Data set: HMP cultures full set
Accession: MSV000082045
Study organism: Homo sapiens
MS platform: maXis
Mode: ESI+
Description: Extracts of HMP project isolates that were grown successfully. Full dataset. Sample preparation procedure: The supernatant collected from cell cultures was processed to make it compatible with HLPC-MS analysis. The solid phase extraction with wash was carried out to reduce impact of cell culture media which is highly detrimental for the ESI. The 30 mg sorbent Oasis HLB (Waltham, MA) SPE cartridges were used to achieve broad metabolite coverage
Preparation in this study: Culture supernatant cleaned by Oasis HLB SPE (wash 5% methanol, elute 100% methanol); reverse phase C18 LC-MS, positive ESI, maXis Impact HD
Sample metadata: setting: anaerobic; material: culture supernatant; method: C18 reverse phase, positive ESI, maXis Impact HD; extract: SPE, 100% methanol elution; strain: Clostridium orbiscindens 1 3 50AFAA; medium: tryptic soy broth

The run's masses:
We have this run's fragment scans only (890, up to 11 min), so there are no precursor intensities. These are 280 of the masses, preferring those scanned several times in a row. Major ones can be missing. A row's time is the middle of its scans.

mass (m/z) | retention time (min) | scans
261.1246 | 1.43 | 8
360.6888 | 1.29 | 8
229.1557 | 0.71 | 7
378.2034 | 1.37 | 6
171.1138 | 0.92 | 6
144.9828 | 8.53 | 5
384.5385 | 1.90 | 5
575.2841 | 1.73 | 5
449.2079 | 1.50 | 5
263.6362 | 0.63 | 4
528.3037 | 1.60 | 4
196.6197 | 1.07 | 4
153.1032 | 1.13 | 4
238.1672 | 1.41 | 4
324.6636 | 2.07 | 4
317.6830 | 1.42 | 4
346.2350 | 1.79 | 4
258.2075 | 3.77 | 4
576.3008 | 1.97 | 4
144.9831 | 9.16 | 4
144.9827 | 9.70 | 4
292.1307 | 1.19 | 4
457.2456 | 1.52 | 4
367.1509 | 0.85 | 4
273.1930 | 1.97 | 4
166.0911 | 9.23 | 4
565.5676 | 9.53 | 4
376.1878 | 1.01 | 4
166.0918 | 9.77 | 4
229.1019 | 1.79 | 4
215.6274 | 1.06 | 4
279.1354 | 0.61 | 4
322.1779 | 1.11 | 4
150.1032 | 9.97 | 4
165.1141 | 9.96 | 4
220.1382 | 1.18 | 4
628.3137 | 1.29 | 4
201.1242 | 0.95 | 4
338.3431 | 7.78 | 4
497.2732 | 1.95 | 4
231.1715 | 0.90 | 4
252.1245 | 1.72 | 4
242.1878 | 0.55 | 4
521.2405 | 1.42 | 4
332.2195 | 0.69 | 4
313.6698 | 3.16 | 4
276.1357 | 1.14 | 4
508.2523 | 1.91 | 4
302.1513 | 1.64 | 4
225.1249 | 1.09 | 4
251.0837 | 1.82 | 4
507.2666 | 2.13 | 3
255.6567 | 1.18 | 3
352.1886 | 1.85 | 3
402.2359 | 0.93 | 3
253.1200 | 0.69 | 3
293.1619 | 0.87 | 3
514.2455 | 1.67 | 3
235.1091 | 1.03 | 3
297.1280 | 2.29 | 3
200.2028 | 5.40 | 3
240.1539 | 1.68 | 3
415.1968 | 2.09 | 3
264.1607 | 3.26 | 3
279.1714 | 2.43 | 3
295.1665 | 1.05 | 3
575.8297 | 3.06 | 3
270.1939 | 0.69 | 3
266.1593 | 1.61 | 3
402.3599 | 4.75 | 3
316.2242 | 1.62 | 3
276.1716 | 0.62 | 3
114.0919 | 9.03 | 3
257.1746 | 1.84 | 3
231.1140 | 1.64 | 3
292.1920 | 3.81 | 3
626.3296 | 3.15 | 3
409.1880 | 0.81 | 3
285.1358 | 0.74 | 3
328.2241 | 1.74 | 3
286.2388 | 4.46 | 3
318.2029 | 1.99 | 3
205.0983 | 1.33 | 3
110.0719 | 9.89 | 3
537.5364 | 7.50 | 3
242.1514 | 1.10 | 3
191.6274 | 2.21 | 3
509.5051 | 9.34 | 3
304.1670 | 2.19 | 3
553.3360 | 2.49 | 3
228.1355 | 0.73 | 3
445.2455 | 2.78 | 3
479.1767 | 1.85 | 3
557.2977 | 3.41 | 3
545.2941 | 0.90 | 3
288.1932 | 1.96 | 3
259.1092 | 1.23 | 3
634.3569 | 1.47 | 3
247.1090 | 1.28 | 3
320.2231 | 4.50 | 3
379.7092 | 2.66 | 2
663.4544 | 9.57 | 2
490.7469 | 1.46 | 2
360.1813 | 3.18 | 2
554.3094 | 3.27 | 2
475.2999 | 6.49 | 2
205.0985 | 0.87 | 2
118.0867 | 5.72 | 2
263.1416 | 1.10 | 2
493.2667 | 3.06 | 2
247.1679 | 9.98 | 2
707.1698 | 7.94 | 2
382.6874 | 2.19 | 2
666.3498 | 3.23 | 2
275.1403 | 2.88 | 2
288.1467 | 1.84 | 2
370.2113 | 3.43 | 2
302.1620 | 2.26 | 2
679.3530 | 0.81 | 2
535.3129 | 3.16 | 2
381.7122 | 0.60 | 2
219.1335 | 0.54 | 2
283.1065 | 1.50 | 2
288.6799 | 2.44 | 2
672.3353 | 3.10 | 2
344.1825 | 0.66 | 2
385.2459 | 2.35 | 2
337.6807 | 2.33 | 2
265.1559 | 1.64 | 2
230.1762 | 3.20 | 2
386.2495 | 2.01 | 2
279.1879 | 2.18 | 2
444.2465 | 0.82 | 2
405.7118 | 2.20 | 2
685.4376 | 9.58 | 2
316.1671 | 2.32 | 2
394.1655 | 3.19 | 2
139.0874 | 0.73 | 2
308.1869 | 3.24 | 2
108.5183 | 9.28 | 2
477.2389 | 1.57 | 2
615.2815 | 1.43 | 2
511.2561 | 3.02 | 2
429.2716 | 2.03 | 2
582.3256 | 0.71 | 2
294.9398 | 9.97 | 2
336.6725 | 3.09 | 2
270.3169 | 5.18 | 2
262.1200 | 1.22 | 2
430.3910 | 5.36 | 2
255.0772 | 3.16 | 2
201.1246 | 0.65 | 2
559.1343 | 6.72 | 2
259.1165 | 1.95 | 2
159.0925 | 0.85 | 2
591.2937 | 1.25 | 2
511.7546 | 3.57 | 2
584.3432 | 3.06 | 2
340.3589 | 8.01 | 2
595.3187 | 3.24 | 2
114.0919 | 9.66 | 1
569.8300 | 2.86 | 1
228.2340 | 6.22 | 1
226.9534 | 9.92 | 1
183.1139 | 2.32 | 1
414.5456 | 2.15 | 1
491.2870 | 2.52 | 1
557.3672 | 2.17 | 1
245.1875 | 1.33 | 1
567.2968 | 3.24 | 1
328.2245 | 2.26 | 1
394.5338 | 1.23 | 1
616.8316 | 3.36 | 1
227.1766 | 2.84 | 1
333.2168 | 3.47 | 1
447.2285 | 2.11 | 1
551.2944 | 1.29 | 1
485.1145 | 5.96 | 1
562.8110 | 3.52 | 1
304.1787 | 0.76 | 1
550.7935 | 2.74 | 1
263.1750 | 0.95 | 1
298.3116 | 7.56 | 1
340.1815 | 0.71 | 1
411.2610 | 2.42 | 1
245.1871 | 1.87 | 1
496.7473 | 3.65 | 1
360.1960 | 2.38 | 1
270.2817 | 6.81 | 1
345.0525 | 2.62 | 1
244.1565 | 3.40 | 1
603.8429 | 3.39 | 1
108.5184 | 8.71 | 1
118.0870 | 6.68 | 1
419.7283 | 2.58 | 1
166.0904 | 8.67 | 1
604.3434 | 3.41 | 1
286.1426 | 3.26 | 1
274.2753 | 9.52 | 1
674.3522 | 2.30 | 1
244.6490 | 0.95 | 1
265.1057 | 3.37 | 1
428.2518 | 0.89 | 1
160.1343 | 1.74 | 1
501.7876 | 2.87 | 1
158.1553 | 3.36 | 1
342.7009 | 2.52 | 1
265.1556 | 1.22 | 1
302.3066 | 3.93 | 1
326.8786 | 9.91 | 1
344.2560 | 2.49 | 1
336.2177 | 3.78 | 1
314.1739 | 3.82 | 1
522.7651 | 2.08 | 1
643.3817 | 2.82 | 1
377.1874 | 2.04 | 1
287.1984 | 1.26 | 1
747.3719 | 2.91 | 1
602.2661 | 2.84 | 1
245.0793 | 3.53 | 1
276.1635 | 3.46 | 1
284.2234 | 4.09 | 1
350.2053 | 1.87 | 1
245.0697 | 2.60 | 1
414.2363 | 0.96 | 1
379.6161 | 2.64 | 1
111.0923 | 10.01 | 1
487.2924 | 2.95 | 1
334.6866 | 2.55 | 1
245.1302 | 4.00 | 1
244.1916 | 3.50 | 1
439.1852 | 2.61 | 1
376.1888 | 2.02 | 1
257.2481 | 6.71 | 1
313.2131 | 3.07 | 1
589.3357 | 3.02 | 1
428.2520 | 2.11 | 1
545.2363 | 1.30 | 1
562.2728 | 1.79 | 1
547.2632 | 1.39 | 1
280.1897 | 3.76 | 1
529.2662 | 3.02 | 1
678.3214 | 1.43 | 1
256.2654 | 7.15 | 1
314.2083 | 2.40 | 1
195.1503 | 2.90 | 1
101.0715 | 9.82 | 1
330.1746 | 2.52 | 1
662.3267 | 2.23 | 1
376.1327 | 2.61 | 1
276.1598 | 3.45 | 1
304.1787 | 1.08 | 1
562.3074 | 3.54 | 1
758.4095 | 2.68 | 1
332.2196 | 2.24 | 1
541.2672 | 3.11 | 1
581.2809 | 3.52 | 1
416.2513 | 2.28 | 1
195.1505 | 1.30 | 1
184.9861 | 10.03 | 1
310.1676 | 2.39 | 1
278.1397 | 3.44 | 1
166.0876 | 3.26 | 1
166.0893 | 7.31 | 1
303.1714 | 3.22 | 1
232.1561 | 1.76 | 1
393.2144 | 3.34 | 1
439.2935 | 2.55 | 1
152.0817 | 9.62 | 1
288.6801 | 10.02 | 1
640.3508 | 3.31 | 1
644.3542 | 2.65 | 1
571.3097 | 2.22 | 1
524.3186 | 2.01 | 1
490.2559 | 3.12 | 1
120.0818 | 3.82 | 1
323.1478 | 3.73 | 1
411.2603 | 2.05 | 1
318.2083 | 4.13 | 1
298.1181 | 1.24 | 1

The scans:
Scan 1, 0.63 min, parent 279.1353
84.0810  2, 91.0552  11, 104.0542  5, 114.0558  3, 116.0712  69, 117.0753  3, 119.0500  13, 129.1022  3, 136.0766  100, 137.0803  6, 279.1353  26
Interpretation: tyrosyl-proline, C14H18N2O4, [M+H]+, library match (level 2). SMILES NC(Cc1ccc(O)cc1)C(=O)N1CCCC1C(=O)O. Class: Organic acids and derivatives > Carboxylic acids and derivatives.
Assigned peaks:
279.1353: C14H19N2O4+ (precursor)
136.0766: C8H10NO+ tyrosine immonium
119.0500: C8H7O+
116.0712: C5H10NO2+ (*N1CCCC1C(=O)O)
114.0558: C5H8NO2+ (*N1CCCC1C(=O)O)
91.0552: C7H7+ benzyl/tropylium
84.0810: C5H10N+

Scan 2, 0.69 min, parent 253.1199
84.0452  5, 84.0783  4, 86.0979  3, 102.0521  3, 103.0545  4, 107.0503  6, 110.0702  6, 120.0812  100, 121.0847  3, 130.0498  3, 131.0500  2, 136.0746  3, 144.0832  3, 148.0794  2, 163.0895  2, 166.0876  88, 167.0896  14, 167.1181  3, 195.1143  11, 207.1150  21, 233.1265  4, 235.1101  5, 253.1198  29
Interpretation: Level 3: C12H16N2O4 | [M+H]+ | Ser-phe or isomer | c1ccccc1CC(NC(=O)C(N)CO)C(=O)O. Belongs to Carboxylic acids and derivatives.
Assigned peaks:
253.1198: C12H17N2O4+ (precursor)
235.1101: C12H15N2O3+
207.1150: C11H15N2O2+
195.1143: C10H15N2O2+
166.0876: C9H12NO2+
131.0500: C9H7O+
86.0979: C5H12N+
84.0452: C4H6NO+

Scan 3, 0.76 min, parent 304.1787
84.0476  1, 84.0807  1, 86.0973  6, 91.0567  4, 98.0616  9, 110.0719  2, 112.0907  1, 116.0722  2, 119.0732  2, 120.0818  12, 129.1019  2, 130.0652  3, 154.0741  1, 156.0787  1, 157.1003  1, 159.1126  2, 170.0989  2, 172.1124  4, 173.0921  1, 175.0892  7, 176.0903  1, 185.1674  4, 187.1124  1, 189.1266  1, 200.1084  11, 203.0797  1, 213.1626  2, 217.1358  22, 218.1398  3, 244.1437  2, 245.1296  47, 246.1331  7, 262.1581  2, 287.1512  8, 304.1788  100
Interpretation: [M+H]+ of C15H21N5O2; probably N=C(N)NCCCC1NC(=O)C(Cc2ccccc2)NC1=O or a near isomer. Estimated probability 0.74. Class: Carboxylic acids and derivatives.
Assigned peaks:
304.1788: C15H22N5O2+ (precursor)
287.1512: C15H19N4O2+
262.1581: C14H20N3O2+
245.1296: C14H17N2O2+
217.1358: C13H17N2O+
200.1084: C13H14NO+
172.1124: C12H14N+
130.0652: C9H8N+
110.0719: C5H8N3+
98.0616: C5H8NO+
86.0973: C5H12N+

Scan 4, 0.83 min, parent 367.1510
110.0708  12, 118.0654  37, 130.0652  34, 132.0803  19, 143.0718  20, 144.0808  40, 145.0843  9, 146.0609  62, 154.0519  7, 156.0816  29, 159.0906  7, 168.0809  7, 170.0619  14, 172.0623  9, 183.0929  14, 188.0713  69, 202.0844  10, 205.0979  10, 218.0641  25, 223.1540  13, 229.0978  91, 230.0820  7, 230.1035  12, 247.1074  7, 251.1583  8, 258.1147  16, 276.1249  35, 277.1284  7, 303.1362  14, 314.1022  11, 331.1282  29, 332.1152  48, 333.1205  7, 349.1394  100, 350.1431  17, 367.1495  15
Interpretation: [M+H]+ of C17H22N2O7; probably 1-beta-D-Glucopyranosyl-L-tryptophan, NC(Cc1cn(C2OC(CO)C(O)C(O)C2O)c2ccccc12)C(=O)O or a near isomer. Estimated probability 0.83.
Assigned peaks:
367.1495: C17H23N2O7+ (precursor)
349.1394: C17H21N2O6+
332.1152: C17H18NO6+
314.1022: C17H16NO5+
303.1362: C16H19N2O4+
276.1249: C15H18NO4+
258.1147: C15H16NO3+
247.1074: C13H15N2O3+
230.0820: C13H12NO3+
229.0978: C13H13N2O2+
205.0979: C11H13N2O2+
188.0713: C11H10NO2+
183.0929: C12H11N2+
172.0623: C7H10NO4+
170.0619: C11H8NO+
168.0809: C12H10N+
156.0816: C11H10N+
146.0609: C9H8NO+
144.0808: C10H10N+
143.0718: C7H11O3+
130.0652: C9H8N+
118.0654: C8H8N+

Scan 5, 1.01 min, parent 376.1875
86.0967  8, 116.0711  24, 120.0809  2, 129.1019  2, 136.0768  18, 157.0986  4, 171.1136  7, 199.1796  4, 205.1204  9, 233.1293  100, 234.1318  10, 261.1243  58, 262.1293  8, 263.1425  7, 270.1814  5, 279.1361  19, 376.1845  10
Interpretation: [M+H]+ of C19H25N3O5; probably Pro-Tyr-Pro, O=C(NC(Cc1ccc(O)cc1)C(=O)N1CCCC1C(=O)O)C1CCCN1 or a near isomer. Estimated probability 0.73.
Assigned peaks:
376.1845: C19H26N3O5+ (precursor)
279.1361: C14H19N2O4+
261.1243: C14H17N2O3+
233.1293: C13H17N2O2+
205.1204: C8H17N2O4+
171.1136: C8H15N2O2+
157.0986: C7H13N2O2+
136.0768: C8H10NO+
116.0711: C5H10NO2+
86.0967: C5H12N+

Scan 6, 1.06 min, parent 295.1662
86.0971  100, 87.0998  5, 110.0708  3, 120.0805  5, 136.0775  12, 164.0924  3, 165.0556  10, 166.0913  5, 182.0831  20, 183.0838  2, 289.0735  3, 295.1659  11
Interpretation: Tentatively H-Leu-Tyr-OH, CC(C)CC(N)C(=O)NC(Cc1ccc(O)cc1)C(=O)O or a related isomer (C15H22N2O4, [M+H]+). Estimated probability 0.67. Class: Carboxylic acids and derivatives.
Assigned peaks:
295.1659: C15H23N2O4+ (precursor)
182.0831: C9H12NO3+
165.0556: C9H9O3+
136.0775: C8H10NO+
86.0971: C5H12N+

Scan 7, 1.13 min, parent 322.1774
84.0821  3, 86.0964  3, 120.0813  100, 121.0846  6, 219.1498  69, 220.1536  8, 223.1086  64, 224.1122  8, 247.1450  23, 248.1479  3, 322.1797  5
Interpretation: [M+H]+ of C16H23N3O4; probably Val-Phe-Gly, CC(C)C(N)C(=O)NC(Cc1ccccc1)C(=O)NCC(=O)O or a near isomer. Estimated probability 0.79. Class: Polypeptides.
Assigned peaks:
247.1450: C14H19N2O2+
223.1086: C11H15N2O3+
219.1498: C13H19N2O+

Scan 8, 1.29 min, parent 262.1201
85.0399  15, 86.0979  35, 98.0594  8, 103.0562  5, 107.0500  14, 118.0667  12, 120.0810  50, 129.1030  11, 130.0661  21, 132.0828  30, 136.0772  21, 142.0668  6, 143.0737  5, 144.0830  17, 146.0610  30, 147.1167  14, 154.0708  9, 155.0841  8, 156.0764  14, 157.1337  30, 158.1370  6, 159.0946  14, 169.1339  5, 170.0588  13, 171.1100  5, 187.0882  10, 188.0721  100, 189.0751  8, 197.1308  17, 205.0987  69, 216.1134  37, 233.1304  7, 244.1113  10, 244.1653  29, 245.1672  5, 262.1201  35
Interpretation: [M+H]+ of C13H15N3O3; probably Glycyl-tryptophan, NCC(=O)NC(Cc1c[nH]c2ccccc12)C(=O)O or a near isomer. Estimated probability 0.71. Class: Carboxylic acids and derivatives.
Assigned peaks:
262.1201: C13H16N3O3+ (precursor)
216.1134: C12H14N3O+
205.0987: C11H13N2O2+
188.0721: C11H10NO2+
187.0882: C11H11N2O+
147.1167: C11H15+
146.0610: C9H8NO+
142.0668: C10H8N+
136.0772: C8H10NO+
130.0661: C9H8N+
118.0667: C8H8N+
107.0500: C7H7O+
86.0979: C5H12N+
85.0399: C3H5N2O+

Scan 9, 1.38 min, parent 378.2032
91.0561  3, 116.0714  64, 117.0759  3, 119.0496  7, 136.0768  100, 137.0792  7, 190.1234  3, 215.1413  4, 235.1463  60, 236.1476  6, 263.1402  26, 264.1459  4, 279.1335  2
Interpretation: [M+H]+ of C19H27N3O5; probably Tyr-Val-Pro, CC(C)C(NC(=O)C(N)Cc1ccc(O)cc1)C(=O)N1CCCC1C(=O)O or a near isomer. Estimated probability 0.78. Class: Carboxylic acids and derivatives.
Assigned peaks:
263.1402: C14H19N2O3+
235.1463: C13H19N2O2+
215.1413: C10H19N2O3+
136.0768: C8H10NO+
119.0496: C8H7O+
116.0714: C5H10NO2+

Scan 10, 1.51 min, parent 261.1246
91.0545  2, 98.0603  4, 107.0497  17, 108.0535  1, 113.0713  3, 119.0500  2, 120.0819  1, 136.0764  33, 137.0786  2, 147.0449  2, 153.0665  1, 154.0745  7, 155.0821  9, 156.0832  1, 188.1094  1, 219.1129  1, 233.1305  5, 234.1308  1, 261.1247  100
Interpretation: cyclo(tyrosyl-prolyl), C14H16N2O3, [M+H]+, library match (level 2). SMILES O=C1C(Cc2ccc(O)cc2)N=C(O)C2CCCN12. Compound class: Carboxylic acids and derivatives.
Assigned peaks:
261.1247: C14H17N2O3+ (precursor)
233.1305: C13H17N2O2+
188.1094: C12H14NO+
155.0821: C7H11N2O2+ (*C1N=C(O)C2CCCN2C1=O)
154.0745: C7H10N2O2+•
153.0665: C7H9N2O2+ (*C1N=C(O)C2CCCN2C1=O)
147.0449: C9H7O2+
136.0764: C8H10NO+ tyrosine immonium
119.0500: C8H7O+
113.0713: C5H9N2O+
107.0497: C7H7O+ hydroxybenzyl
98.0603: C5H8NO+
91.0545: C7H7+ benzyl/tropylium

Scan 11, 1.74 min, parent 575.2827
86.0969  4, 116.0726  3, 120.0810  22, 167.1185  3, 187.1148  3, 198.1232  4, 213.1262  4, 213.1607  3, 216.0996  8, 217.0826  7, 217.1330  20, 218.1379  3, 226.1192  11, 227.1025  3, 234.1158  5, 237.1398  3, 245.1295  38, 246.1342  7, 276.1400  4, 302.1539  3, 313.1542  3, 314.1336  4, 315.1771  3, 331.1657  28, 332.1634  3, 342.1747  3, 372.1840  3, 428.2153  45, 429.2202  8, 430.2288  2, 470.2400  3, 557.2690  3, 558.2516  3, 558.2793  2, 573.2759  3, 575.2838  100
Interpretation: [M+H]+ of C27H38N6O8; probably NC(=O)CCC(NC(=O)C1CCCN1C(=O)C1CCCN1C(=O)C(N)Cc1ccccc1)C(=O)NC(CO)C(=O)O or a near isomer. Estimated probability 0.74. Class: Polypeptides.
Assigned peaks:
575.2838: C27H39N6O8+ (precursor)
430.2288: C25H28N5O2+
428.2153: C18H30N5O7+
372.1840: C21H26NO5+
332.1634: C17H22N3O4+
314.1336: C8H20N5O8+
276.1400: C19H18NO+
245.1295: C14H17N2O2+
237.1398: C16H17N2+
234.1158: C16H14N2+•
226.1192: C10H16N3O3+
217.0826: C8H13N2O5+
216.0996: C8H14N3O4+
213.1607: C11H21N2O2+
167.1185: C9H15N2O+
86.0969: C5H12N+

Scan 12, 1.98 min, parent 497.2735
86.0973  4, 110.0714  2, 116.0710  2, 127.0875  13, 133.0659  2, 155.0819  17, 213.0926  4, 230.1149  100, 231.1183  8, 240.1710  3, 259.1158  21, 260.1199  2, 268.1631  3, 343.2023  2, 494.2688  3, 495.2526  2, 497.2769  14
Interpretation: Tentatively CCC(C)C(NC(=O)C1CCCN1C(=O)CN)C(=O)N1CCCC1C(=O)NC(CC(N)=O)C(=O)O or a related isomer (C22H36N6O7, [M+H]+). Estimated probability 0.52. Class: Polypeptides.
Assigned peaks:
497.2769: C22H37N6O7+ (precursor)
259.1158: C8H15N6O4+
230.1149: C9H16N3O4+
155.0819: C7H11N2O2+
127.0875: C6H11N2O+
86.0973: C5H12N+

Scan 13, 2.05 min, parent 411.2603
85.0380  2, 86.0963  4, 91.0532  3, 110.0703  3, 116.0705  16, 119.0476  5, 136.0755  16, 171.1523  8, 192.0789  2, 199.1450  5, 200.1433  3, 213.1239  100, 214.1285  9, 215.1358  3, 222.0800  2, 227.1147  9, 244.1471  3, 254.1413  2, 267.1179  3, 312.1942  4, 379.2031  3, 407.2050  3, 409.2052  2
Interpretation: [M+H]+ of C20H34N4O5; probably CC(C)C(N)C(=O)NC(C(=O)N1CCCC1C(=O)N1CCCC1C(=O)O)C(C)C or a near isomer. Estimated probability 0.73. Class: Polypeptides.
Assigned peaks:
227.1147: C9H15N4O3+
213.1239: C10H17N2O3+
199.1450: C10H19N2O2+
116.0705: C5H10NO2+

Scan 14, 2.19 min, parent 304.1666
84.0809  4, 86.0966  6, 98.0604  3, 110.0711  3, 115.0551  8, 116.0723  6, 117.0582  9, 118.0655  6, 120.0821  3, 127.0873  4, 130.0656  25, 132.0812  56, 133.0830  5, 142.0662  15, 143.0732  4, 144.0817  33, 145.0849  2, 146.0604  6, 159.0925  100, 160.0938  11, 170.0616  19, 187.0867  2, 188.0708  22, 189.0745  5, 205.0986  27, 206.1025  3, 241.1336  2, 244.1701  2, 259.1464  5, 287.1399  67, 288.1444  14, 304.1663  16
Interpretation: Tentatively tryptophylvaline, CC(C)C(NC(=O)C(N)Cc1c[nH]c2ccccc12)C(=O)O or a related isomer (C16H21N3O3, [M+H]+). Estimated probability 0.57. Class: Carboxylic acids and derivatives.
Assigned peaks:
304.1663: C16H22N3O3+ (precursor)
287.1399: C16H19N2O3+
259.1464: C15H19N2O2+
205.0986: C11H13N2O2+
188.0708: C11H10NO2+
170.0616: C11H8NO+
159.0925: C10H11N2+
146.0604: C9H8NO+
144.0817: C10H10N+
142.0662: C10H8N+
132.0812: C9H10N+
130.0656: C9H8N+
127.0873: C6H11N2O+
118.0655: C8H8N+
116.0723: C5H10NO2+
115.0551: C9H7+
86.0966: C5H12N+

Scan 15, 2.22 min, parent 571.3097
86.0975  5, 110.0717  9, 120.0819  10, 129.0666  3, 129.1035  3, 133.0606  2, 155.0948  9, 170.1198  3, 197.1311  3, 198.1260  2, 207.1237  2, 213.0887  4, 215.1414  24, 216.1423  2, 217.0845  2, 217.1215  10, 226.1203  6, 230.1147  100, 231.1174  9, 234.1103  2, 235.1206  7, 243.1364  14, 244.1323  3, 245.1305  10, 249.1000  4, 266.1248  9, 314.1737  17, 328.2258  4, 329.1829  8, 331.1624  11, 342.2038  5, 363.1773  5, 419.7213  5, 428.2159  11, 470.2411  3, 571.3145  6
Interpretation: Tentatively CCC(C)C(NC(=O)C(N)CCC(=O)O)C(=O)NC(C(=O)N1CCCC1C(=O)NC(CC(N)=O)C(=O)O)C(C)C or a related isomer (C25H42N6O9, [M+H]+). Estimated probability 0.51.
Assigned peaks:
571.3145: C25H43N6O9+ (precursor)
428.2159: C18H30N5O7+
342.2038: C16H28N3O5+
331.1624: C13H23N4O6+
314.1737: C14H24N3O5+
245.1305: C14H17N2O2+
230.1147: C9H16N3O4+
226.1203: C10H16N3O3+
217.1215: C10H13N6+
215.1414: C10H19N2O3+
110.0717: C5H8N3+
86.0975: C5H12N+
Candidates for C25H42N6O9 [M+H]+, with the chance of each:
CCC(C)C(NC(=O)C(N)CCC(=O)O)C(=O)NC(C(=O)N1CCCC1C(=O)NC(CC(N)=O)C(=O)O)C(C)C, p=0.13
something else, p=0.87

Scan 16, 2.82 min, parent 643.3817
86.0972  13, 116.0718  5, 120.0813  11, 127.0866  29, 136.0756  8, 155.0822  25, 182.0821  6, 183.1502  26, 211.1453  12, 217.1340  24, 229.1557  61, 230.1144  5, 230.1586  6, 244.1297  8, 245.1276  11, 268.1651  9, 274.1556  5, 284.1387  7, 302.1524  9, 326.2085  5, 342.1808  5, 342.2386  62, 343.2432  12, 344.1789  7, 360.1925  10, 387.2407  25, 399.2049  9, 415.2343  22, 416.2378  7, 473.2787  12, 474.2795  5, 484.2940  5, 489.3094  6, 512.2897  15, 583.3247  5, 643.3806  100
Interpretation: Tentatively CCC(C)C(NC(=O)C1CCCN1C(=O)C(Cc1ccccc1)NC(=O)C1CCCN1C(=O)CN)C(=O)NC(CC(C)C)C(=O)O or a related isomer (C33H50N6O7, [M+H]+). Estimated probability 0.50. Class: Polypeptides.
Assigned peaks:
643.3806: C33H51N6O7+ (precursor)
583.3247: C30H43N6O6+
512.2897: C27H38N5O5+
484.2940: C26H38N5O4+
473.2787: C25H37N4O5+
399.2049: C21H27N4O4+
344.1789: C22H22N3O+
326.2085: C16H28N3O4+
302.1524: C16H20N3O3+
274.1556: C15H20N3O2+
244.1297: C10H18N3O4+
230.1144: C9H16N3O4+
229.1557: C11H21N2O3+
217.1340: C13H17N2O+
211.1453: C11H19N2O2+
183.1502: C10H19N2O+
182.0821: C9H12NO3+
155.0822: C7H11N2O2+
136.0756: C8H10NO+
127.0866: C6H11N2O+
116.0718: C5H10NO2+
86.0972: C5H12N+
Candidates for C33H50N6O7 [M+H]+, with the chance of each:
CCC(C)C(NC(=O)C1CCCN1C(=O)C(Cc1ccccc1)NC(=O)C1CCCN1C(=O)CN)C(=O)NC(CC(C)C)C(=O)O, p=0.19
CCC(C)C(NC(=O)C(NC(=O)C1CCCN1C(=O)C(Cc1ccccc1)NC(=O)C1CCCN1C(=O)CN)C(C)CC)C(=O)O, p=0.14
something else, p=0.67

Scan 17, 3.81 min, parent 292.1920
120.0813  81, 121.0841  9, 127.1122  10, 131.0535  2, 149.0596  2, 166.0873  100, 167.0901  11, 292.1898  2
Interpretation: C17H25NO3, seen as [M+H]+. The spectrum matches Phe-C8:0, CCCCCCCC(=O)NC(Cc1ccccc1)C(=O)O (MSI level 2). Isomers are not excluded.
Assigned peaks:
292.1898: C17H26NO3+ (precursor)
166.0873: C9H12NO2+ (*NC(Cc1ccccc1)C(=O)O)
149.0596: C9H9O2+ (*C(Cc1ccccc1)C(=O)O)
127.1122: C8H15O+ (*C(=O)CCCCCCC)

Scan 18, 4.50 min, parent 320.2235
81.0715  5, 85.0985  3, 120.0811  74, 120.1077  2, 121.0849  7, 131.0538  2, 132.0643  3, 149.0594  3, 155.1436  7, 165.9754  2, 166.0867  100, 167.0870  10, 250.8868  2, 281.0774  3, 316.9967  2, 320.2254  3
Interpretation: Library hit: Phe-C10:0; C19H29NO3; [M+H]+; CCCCCCCCCC(=O)NC(Cc1ccccc1)C(=O)O.
Assigned peaks:
320.2254: C19H30NO3+ (precursor)
167.0870: C13H11+
166.0867: C9H12NO2+ (*NC(Cc1ccccc1)C(=O)O)
155.1436: C10H19O+ (*C(=O)CCCCCCCCC)
149.0594: C9H9O2+ (*C(Cc1ccccc1)C(=O)O)
81.0715: C6H9+

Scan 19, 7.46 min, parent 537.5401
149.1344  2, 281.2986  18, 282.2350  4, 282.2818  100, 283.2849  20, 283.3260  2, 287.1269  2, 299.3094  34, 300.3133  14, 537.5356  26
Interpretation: Tentatively N-[2-(hexadecanoylamino)ethyl]hexadecanamide, CCCCCCCCCCCCCCCC(=O)NCCNC(=O)CCCCCCCCCCCCCCC or a related isomer (C34H68N2O2, [M+H]+). Estimated probability 0.67. Class: Fatty Acyls.
Assigned peaks:
537.5356: C34H69N2O2+ (precursor)
299.3094: C18H39N2O+
282.2818: C18H36NO+
281.2986: C18H37N2+

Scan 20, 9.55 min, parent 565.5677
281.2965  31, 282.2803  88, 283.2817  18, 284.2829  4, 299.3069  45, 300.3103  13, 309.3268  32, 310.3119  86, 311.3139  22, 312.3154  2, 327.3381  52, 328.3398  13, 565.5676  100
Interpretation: [M+H]+ of C36H72N2O2; probably N-[2-(hexadecanoylamino)ethyl]octadecanamide, CCCCCCCCCCCCCCCCCC(=O)NCCNC(=O)CCCCCCCCCCCCCCC or a near isomer. Estimated probability 0.73. Class: Fatty Acyls.
Assigned peaks:
565.5676: C36H73N2O2+ (precursor)
327.3381: C20H43N2O+
310.3119: C20H40NO+
309.3268: C20H41N2+
299.3069: C18H39N2O+
282.2803: C18H36NO+
281.2965: C18H37N2+

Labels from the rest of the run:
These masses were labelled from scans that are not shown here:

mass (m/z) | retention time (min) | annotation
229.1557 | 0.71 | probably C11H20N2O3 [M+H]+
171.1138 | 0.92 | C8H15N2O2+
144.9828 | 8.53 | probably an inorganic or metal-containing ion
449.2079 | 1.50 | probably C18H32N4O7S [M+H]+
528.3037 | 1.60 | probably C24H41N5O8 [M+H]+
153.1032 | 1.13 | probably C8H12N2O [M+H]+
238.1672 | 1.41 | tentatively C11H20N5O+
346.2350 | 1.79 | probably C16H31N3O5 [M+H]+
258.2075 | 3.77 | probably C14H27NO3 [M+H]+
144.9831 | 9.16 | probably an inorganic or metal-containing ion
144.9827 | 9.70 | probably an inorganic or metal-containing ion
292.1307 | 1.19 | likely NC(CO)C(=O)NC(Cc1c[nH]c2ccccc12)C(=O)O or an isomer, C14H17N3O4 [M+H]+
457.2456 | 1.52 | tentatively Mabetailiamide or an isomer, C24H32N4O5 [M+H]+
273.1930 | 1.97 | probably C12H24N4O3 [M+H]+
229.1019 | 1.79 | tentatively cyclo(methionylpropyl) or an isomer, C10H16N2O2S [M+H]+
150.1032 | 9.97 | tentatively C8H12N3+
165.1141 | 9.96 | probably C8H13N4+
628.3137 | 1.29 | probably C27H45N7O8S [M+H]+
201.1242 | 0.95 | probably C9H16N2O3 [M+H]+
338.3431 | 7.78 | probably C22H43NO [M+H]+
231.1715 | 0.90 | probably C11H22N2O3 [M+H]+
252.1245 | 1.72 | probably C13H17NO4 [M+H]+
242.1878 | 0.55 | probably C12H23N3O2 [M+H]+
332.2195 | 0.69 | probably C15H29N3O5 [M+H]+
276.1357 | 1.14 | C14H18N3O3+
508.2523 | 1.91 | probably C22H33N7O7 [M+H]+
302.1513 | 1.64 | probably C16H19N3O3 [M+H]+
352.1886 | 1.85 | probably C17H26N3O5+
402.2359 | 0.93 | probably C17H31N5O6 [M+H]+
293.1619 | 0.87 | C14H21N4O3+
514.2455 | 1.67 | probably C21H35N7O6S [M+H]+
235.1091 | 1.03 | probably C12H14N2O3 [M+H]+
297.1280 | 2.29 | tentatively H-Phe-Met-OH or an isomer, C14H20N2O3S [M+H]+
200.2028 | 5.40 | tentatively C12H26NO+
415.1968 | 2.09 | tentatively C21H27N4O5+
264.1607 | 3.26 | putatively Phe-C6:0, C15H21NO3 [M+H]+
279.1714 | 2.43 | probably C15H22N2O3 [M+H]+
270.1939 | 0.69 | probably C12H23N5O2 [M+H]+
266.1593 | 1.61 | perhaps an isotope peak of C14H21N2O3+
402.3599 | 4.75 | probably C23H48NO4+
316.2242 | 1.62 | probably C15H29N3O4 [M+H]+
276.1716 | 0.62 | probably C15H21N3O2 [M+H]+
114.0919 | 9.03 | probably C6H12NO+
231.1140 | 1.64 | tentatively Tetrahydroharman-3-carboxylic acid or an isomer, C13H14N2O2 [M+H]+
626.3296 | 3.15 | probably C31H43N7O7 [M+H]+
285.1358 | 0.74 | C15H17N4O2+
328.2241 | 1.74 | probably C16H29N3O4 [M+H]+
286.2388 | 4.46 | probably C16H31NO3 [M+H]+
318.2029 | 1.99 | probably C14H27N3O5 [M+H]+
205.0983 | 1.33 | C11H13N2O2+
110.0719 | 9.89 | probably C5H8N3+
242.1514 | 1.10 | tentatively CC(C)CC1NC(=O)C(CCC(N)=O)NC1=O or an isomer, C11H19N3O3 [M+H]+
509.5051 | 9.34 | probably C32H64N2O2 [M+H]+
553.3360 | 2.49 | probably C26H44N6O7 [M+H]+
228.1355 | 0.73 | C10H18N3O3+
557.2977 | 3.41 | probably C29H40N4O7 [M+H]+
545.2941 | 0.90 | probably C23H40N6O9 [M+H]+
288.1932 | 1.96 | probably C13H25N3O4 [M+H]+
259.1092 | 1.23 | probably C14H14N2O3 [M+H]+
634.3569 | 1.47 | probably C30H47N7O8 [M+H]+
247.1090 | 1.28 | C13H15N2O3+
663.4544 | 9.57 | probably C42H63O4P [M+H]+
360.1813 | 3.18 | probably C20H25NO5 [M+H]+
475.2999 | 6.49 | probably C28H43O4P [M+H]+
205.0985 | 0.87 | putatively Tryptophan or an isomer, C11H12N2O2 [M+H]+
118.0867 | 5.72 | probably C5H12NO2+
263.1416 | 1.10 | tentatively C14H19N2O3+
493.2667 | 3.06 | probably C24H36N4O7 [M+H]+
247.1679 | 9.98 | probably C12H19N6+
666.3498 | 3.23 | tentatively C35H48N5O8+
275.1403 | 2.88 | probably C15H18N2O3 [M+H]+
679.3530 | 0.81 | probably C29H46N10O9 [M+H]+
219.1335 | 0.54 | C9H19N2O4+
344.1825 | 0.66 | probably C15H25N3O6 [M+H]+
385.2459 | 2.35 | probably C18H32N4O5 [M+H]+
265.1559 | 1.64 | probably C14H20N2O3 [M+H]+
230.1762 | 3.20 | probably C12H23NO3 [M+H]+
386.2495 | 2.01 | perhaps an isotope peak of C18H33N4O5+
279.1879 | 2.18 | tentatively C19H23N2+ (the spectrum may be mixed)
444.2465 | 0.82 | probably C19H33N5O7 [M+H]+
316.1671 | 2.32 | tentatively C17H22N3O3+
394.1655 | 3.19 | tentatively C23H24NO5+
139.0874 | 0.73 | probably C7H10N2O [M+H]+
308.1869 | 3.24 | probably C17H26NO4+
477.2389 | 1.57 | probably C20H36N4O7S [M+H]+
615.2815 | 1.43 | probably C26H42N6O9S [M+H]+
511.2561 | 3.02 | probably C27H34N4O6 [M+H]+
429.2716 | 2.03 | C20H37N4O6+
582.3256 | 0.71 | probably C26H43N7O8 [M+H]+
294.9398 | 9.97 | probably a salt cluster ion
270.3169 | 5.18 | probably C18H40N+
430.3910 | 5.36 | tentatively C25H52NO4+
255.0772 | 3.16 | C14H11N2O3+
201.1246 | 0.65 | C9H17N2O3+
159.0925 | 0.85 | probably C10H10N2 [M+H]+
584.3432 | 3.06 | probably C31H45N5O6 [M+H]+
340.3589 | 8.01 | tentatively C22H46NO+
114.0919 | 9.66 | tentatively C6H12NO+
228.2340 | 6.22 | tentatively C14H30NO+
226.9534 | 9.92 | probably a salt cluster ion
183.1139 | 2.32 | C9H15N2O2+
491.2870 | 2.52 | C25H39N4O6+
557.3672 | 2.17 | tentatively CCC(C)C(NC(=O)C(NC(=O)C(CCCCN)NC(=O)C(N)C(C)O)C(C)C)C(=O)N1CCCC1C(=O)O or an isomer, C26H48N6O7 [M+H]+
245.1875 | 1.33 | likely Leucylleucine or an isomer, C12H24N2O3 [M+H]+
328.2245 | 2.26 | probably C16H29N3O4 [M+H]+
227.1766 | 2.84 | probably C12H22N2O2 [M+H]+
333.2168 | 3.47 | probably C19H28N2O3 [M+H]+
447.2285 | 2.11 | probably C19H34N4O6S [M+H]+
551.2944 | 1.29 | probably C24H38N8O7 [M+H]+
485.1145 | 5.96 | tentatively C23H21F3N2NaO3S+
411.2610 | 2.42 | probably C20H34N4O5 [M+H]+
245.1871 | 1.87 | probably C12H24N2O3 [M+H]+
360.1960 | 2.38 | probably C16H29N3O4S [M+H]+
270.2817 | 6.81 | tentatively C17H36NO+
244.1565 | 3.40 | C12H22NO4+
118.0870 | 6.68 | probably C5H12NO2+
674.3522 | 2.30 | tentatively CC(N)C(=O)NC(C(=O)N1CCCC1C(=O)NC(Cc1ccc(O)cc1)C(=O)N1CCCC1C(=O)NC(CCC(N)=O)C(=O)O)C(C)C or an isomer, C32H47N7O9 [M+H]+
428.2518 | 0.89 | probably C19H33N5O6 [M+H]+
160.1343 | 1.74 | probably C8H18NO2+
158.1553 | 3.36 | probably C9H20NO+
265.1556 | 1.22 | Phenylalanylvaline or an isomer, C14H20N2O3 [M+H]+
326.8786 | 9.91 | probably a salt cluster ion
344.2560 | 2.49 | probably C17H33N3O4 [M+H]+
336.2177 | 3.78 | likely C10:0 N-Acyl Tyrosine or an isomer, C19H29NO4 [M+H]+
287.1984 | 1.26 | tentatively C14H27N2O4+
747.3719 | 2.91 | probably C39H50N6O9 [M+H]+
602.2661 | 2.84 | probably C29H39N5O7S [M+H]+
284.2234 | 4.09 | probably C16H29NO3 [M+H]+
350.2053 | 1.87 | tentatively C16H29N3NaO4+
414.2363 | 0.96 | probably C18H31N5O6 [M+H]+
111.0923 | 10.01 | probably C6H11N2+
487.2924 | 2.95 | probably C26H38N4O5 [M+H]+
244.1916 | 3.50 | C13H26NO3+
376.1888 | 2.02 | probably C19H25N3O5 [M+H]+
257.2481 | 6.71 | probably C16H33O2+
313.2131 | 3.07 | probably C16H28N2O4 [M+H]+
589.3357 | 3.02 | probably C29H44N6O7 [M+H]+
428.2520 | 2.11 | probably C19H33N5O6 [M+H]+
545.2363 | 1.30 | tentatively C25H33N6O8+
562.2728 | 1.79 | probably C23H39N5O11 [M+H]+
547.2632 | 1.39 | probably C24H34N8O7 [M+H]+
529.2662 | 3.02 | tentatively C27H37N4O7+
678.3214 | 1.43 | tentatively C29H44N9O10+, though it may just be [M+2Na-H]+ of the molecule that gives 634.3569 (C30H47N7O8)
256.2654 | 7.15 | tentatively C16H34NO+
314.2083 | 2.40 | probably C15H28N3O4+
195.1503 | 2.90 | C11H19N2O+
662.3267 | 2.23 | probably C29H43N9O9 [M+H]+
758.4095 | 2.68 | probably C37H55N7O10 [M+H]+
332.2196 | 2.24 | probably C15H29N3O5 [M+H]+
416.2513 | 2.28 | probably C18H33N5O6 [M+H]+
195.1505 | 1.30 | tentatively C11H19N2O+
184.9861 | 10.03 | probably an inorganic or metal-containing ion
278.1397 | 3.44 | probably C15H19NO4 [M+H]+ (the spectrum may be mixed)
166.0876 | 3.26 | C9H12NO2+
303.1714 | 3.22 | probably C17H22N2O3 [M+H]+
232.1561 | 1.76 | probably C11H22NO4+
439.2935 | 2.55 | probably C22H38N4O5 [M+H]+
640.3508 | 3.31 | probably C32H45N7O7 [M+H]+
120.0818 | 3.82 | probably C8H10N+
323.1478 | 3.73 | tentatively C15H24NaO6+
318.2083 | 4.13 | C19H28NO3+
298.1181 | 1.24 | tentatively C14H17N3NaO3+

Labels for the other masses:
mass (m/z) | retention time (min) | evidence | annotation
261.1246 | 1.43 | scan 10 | putatively cyclo(tyrosyl-prolyl), C14H16N2O3 [M+H]+
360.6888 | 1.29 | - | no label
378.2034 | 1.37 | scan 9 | likely Tyr-Val-Pro or an isomer, C19H27N3O5 [M+H]+
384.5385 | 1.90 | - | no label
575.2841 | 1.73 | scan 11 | likely NC(=O)CCC(NC(=O)C1CCCN1C(=O)C1CCCN1C(=O)C(N)Cc1ccccc1)C(=O)NC(CO)C(=O)O or an isomer, C27H38N6O8 [M+H]+
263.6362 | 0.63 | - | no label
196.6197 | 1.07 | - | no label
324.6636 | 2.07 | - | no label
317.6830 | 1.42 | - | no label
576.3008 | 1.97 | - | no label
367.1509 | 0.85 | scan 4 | likely 1-beta-D-Glucopyranosyl-L-tryptophan or an isomer, C17H22N2O7 [M+H]+
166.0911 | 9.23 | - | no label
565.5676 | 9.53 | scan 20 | likely N-[2-(hexadecanoylamino)ethyl]octadecanamide or an isomer, C36H72N2O2 [M+H]+, usually a lab contaminant
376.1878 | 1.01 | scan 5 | likely Pro-Tyr-Pro or an isomer, C19H25N3O5 [M+H]+
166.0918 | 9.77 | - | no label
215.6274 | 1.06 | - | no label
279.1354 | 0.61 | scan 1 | putatively tyrosyl-proline, C14H18N2O4 [M+H]+
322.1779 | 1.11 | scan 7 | likely Val-Phe-Gly or an isomer, C16H23N3O4 [M+H]+
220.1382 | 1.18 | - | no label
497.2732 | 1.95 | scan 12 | tentatively CCC(C)C(NC(=O)C1CCCN1C(=O)CN)C(=O)N1CCCC1C(=O)NC(CC(N)=O)C(=O)O or an isomer, C22H36N6O7 [M+H]+
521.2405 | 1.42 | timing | probably [2M+H]+ of the molecule that gives 261.1246 (putatively cyclo(tyrosyl-prolyl))
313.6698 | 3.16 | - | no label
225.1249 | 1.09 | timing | probably [M+H-NH3]+ of the molecule that gives 242.1514 (tentatively CC(C)CC1NC(=O)C(CCC(N)=O)NC1=O or an isomer)
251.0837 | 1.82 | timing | probably [M+Na]+ of the molecule that gives 229.1019 (tentatively cyclo(methionylpropyl) or an isomer)
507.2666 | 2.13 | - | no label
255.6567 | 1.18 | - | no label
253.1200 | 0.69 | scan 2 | tentatively Ser-phe or an isomer, C12H16N2O4 [M+H]+
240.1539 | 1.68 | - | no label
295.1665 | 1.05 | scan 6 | tentatively H-Leu-Tyr-OH or an isomer, C15H22N2O4 [M+H]+
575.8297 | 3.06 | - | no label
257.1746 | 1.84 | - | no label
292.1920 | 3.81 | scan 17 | putatively Phe-C8:0, C17H25NO3 [M+H]+
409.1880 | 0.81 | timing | probably [2M+H]+ of the molecule that gives 205.0985 (putatively Tryptophan or an isomer)
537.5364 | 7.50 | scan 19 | tentatively N-[2-(hexadecanoylamino)ethyl]hexadecanamide or an isomer, C34H68N2O2 [M+H]+, usually a lab contaminant
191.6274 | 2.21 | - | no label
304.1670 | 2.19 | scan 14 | tentatively tryptophylvaline or an isomer, C16H21N3O3 [M+H]+
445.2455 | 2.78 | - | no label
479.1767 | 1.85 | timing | probably [2M+Na]+ of the molecule that gives 229.1019 (tentatively cyclo(methionylpropyl) or an isomer)
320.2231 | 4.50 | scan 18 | putatively Phe-C10:0, C19H29NO3 [M+H]+
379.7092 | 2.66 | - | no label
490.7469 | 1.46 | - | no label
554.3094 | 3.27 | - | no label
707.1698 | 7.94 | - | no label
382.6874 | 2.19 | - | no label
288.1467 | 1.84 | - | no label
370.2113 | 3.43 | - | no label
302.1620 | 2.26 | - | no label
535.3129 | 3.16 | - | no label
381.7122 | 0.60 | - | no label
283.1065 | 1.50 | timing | probably [M+Na]+ of the molecule that gives 261.1246 (putatively cyclo(tyrosyl-prolyl))
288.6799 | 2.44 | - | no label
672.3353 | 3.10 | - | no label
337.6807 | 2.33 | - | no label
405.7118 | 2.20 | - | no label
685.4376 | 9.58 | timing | probably [M+Na]+ of the molecule that gives 663.4544 (C42H63O4P)
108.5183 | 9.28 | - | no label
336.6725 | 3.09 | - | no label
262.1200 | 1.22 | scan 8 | likely Glycyl-tryptophan or an isomer, C13H15N3O3 [M+H]+
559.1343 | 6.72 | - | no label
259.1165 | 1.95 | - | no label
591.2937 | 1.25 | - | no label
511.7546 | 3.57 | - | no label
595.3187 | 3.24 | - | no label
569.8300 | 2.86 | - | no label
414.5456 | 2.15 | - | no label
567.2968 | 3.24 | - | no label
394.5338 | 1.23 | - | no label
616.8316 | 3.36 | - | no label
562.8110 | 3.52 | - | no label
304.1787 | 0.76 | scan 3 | likely N=C(N)NCCCC1NC(=O)C(Cc2ccccc2)NC1=O or an isomer, C15H21N5O2 [M+H]+
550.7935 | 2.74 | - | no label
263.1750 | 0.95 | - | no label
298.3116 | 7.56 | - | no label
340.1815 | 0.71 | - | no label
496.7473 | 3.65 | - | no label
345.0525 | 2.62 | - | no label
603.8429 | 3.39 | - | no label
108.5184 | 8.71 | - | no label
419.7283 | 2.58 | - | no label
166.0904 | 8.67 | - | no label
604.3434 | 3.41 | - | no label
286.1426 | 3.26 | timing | probably [M+Na]+ of the molecule that gives 264.1607 (putatively Phe-C6:0)
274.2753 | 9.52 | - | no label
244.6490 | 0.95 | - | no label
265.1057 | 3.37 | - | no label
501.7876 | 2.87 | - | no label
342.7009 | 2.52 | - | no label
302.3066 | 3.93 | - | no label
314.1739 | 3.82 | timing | probably [M+Na]+ of the molecule that gives 292.1920 (putatively Phe-C8:0)
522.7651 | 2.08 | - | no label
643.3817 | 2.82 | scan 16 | tentatively CCC(C)C(NC(=O)C1CCCN1C(=O)C(Cc1ccccc1)NC(=O)C1CCCN1C(=O)CN)C(=O)NC(CC(C)C)C(=O)O or an isomer, C33H50N6O7 [M+H]+
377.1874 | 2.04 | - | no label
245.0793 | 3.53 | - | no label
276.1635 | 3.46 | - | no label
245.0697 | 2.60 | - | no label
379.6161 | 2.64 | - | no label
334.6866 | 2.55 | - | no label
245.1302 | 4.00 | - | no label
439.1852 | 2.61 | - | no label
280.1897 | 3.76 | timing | probably [M+Na]+ of the molecule that gives 258.2075 (C14H27NO3)
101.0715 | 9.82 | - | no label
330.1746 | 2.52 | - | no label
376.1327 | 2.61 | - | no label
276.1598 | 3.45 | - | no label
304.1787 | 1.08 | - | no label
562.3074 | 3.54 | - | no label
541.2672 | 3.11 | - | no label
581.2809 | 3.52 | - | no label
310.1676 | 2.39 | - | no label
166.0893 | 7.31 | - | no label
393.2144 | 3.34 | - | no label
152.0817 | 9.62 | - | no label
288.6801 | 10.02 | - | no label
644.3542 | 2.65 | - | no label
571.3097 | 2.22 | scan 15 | tentatively CCC(C)C(NC(=O)C(N)CCC(=O)O)C(=O)NC(C(=O)N1CCCC1C(=O)NC(CC(N)=O)C(=O)O)C(C)C or an isomer, C25H42N6O9 [M+H]+
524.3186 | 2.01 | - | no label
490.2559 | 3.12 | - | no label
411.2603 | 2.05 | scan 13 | likely CC(C)C(N)C(=O)NC(C(=O)N1CCCC1C(=O)N1CCCC1C(=O)O)C(C)C or an isomer, C20H34N4O5 [M+H]+

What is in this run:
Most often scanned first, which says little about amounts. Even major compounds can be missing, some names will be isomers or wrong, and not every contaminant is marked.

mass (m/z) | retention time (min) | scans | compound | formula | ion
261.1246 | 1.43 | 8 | putatively cyclo(tyrosyl-prolyl) | C14H16N2O3 | [M+H]+
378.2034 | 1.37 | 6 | likely Tyr-Val-Pro or an isomer | C19H27N3O5 | [M+H]+
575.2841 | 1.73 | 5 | likely NC(=O)CCC(NC(=O)C1CCCN1C(=O)C1CCCN1C(=O)C(N)Cc1ccccc1)C(=O)NC(CO)C(=O)O or an isomer | C27H38N6O8 | [M+H]+
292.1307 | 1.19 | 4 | likely NC(CO)C(=O)NC(Cc1c[nH]c2ccccc12)C(=O)O or an isomer | C14H17N3O4 | [M+H]+
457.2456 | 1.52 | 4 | tentatively Mabetailiamide or an isomer | C24H32N4O5 | [M+H]+
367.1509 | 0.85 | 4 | likely 1-beta-D-Glucopyranosyl-L-tryptophan or an isomer | C17H22N2O7 | [M+H]+
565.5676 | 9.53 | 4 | likely N-[2-(hexadecanoylamino)ethyl]octadecanamide or an isomer, usually a lab contaminant | C36H72N2O2 | [M+H]+
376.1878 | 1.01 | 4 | likely Pro-Tyr-Pro or an isomer | C19H25N3O5 | [M+H]+
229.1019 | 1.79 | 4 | tentatively cyclo(methionylpropyl) or an isomer | C10H16N2O2S | [M+H]+
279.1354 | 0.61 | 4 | putatively tyrosyl-proline | C14H18N2O4 | [M+H]+
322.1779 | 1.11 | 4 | likely Val-Phe-Gly or an isomer | C16H23N3O4 | [M+H]+
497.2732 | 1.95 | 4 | tentatively CCC(C)C(NC(=O)C1CCCN1C(=O)CN)C(=O)N1CCCC1C(=O)NC(CC(N)=O)C(=O)O or an isomer | C22H36N6O7 | [M+H]+
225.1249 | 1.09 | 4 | tentatively CC(C)CC1NC(=O)C(CCC(N)=O)NC1=O or an isomer | C11H19N3O3 | probably [M+H-NH3]+
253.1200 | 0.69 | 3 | tentatively Ser-phe or an isomer | C12H16N2O4 | [M+H]+
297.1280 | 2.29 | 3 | tentatively H-Phe-Met-OH or an isomer | C14H20N2O3S | [M+H]+
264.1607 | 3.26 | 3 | putatively Phe-C6:0 | C15H21NO3 | [M+H]+
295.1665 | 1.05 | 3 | tentatively H-Leu-Tyr-OH or an isomer | C15H22N2O4 | [M+H]+
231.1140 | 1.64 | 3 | tentatively Tetrahydroharman-3-carboxylic acid or an isomer | C13H14N2O2 | [M+H]+
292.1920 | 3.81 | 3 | putatively Phe-C8:0 | C17H25NO3 | [M+H]+
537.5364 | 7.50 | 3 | tentatively N-[2-(hexadecanoylamino)ethyl]hexadecanamide or an isomer, usually a lab contaminant | C34H68N2O2 | [M+H]+
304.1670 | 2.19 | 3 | tentatively tryptophylvaline or an isomer | C16H21N3O3 | [M+H]+
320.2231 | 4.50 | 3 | putatively Phe-C10:0 | C19H29NO3 | [M+H]+
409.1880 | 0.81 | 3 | putatively Tryptophan or an isomer | C11H12N2O2 | probably [2M+H]+
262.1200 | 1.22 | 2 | likely Glycyl-tryptophan or an isomer | C13H15N3O3 | [M+H]+
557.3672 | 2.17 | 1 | tentatively CCC(C)C(NC(=O)C(NC(=O)C(CCCCN)NC(=O)C(N)C(C)O)C(C)C)C(=O)N1CCCC1C(=O)O or an isomer | C26H48N6O7 | [M+H]+
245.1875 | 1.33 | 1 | likely Leucylleucine or an isomer | C12H24N2O3 | [M+H]+
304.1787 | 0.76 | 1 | likely N=C(N)NCCCC1NC(=O)C(Cc2ccccc2)NC1=O or an isomer | C15H21N5O2 | [M+H]+
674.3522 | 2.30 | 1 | tentatively CC(N)C(=O)NC(C(=O)N1CCCC1C(=O)NC(Cc1ccc(O)cc1)C(=O)N1CCCC1C(=O)NC(CCC(N)=O)C(=O)O)C(C)C or an isomer | C32H47N7O9 | [M+H]+
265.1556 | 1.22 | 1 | Phenylalanylvaline or an isomer | C14H20N2O3 | [M+H]+
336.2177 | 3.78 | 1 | likely C10:0 N-Acyl Tyrosine or an isomer | C19H29NO4 | [M+H]+
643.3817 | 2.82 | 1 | tentatively CCC(C)C(NC(=O)C1CCCN1C(=O)C(Cc1ccccc1)NC(=O)C1CCCN1C(=O)CN)C(=O)NC(CC(C)C)C(=O)O or an isomer | C33H50N6O7 | [M+H]+
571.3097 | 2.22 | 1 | tentatively CCC(C)C(NC(=O)C(N)CCC(=O)O)C(=O)NC(C(=O)N1CCCC1C(=O)NC(CC(N)=O)C(=O)O)C(C)C or an isomer | C25H42N6O9 | [M+H]+
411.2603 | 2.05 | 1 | likely CC(C)C(N)C(=O)NC(C(=O)N1CCCC1C(=O)N1CCCC1C(=O)O)C(C)C or an isomer | C20H34N4O5 | [M+H]+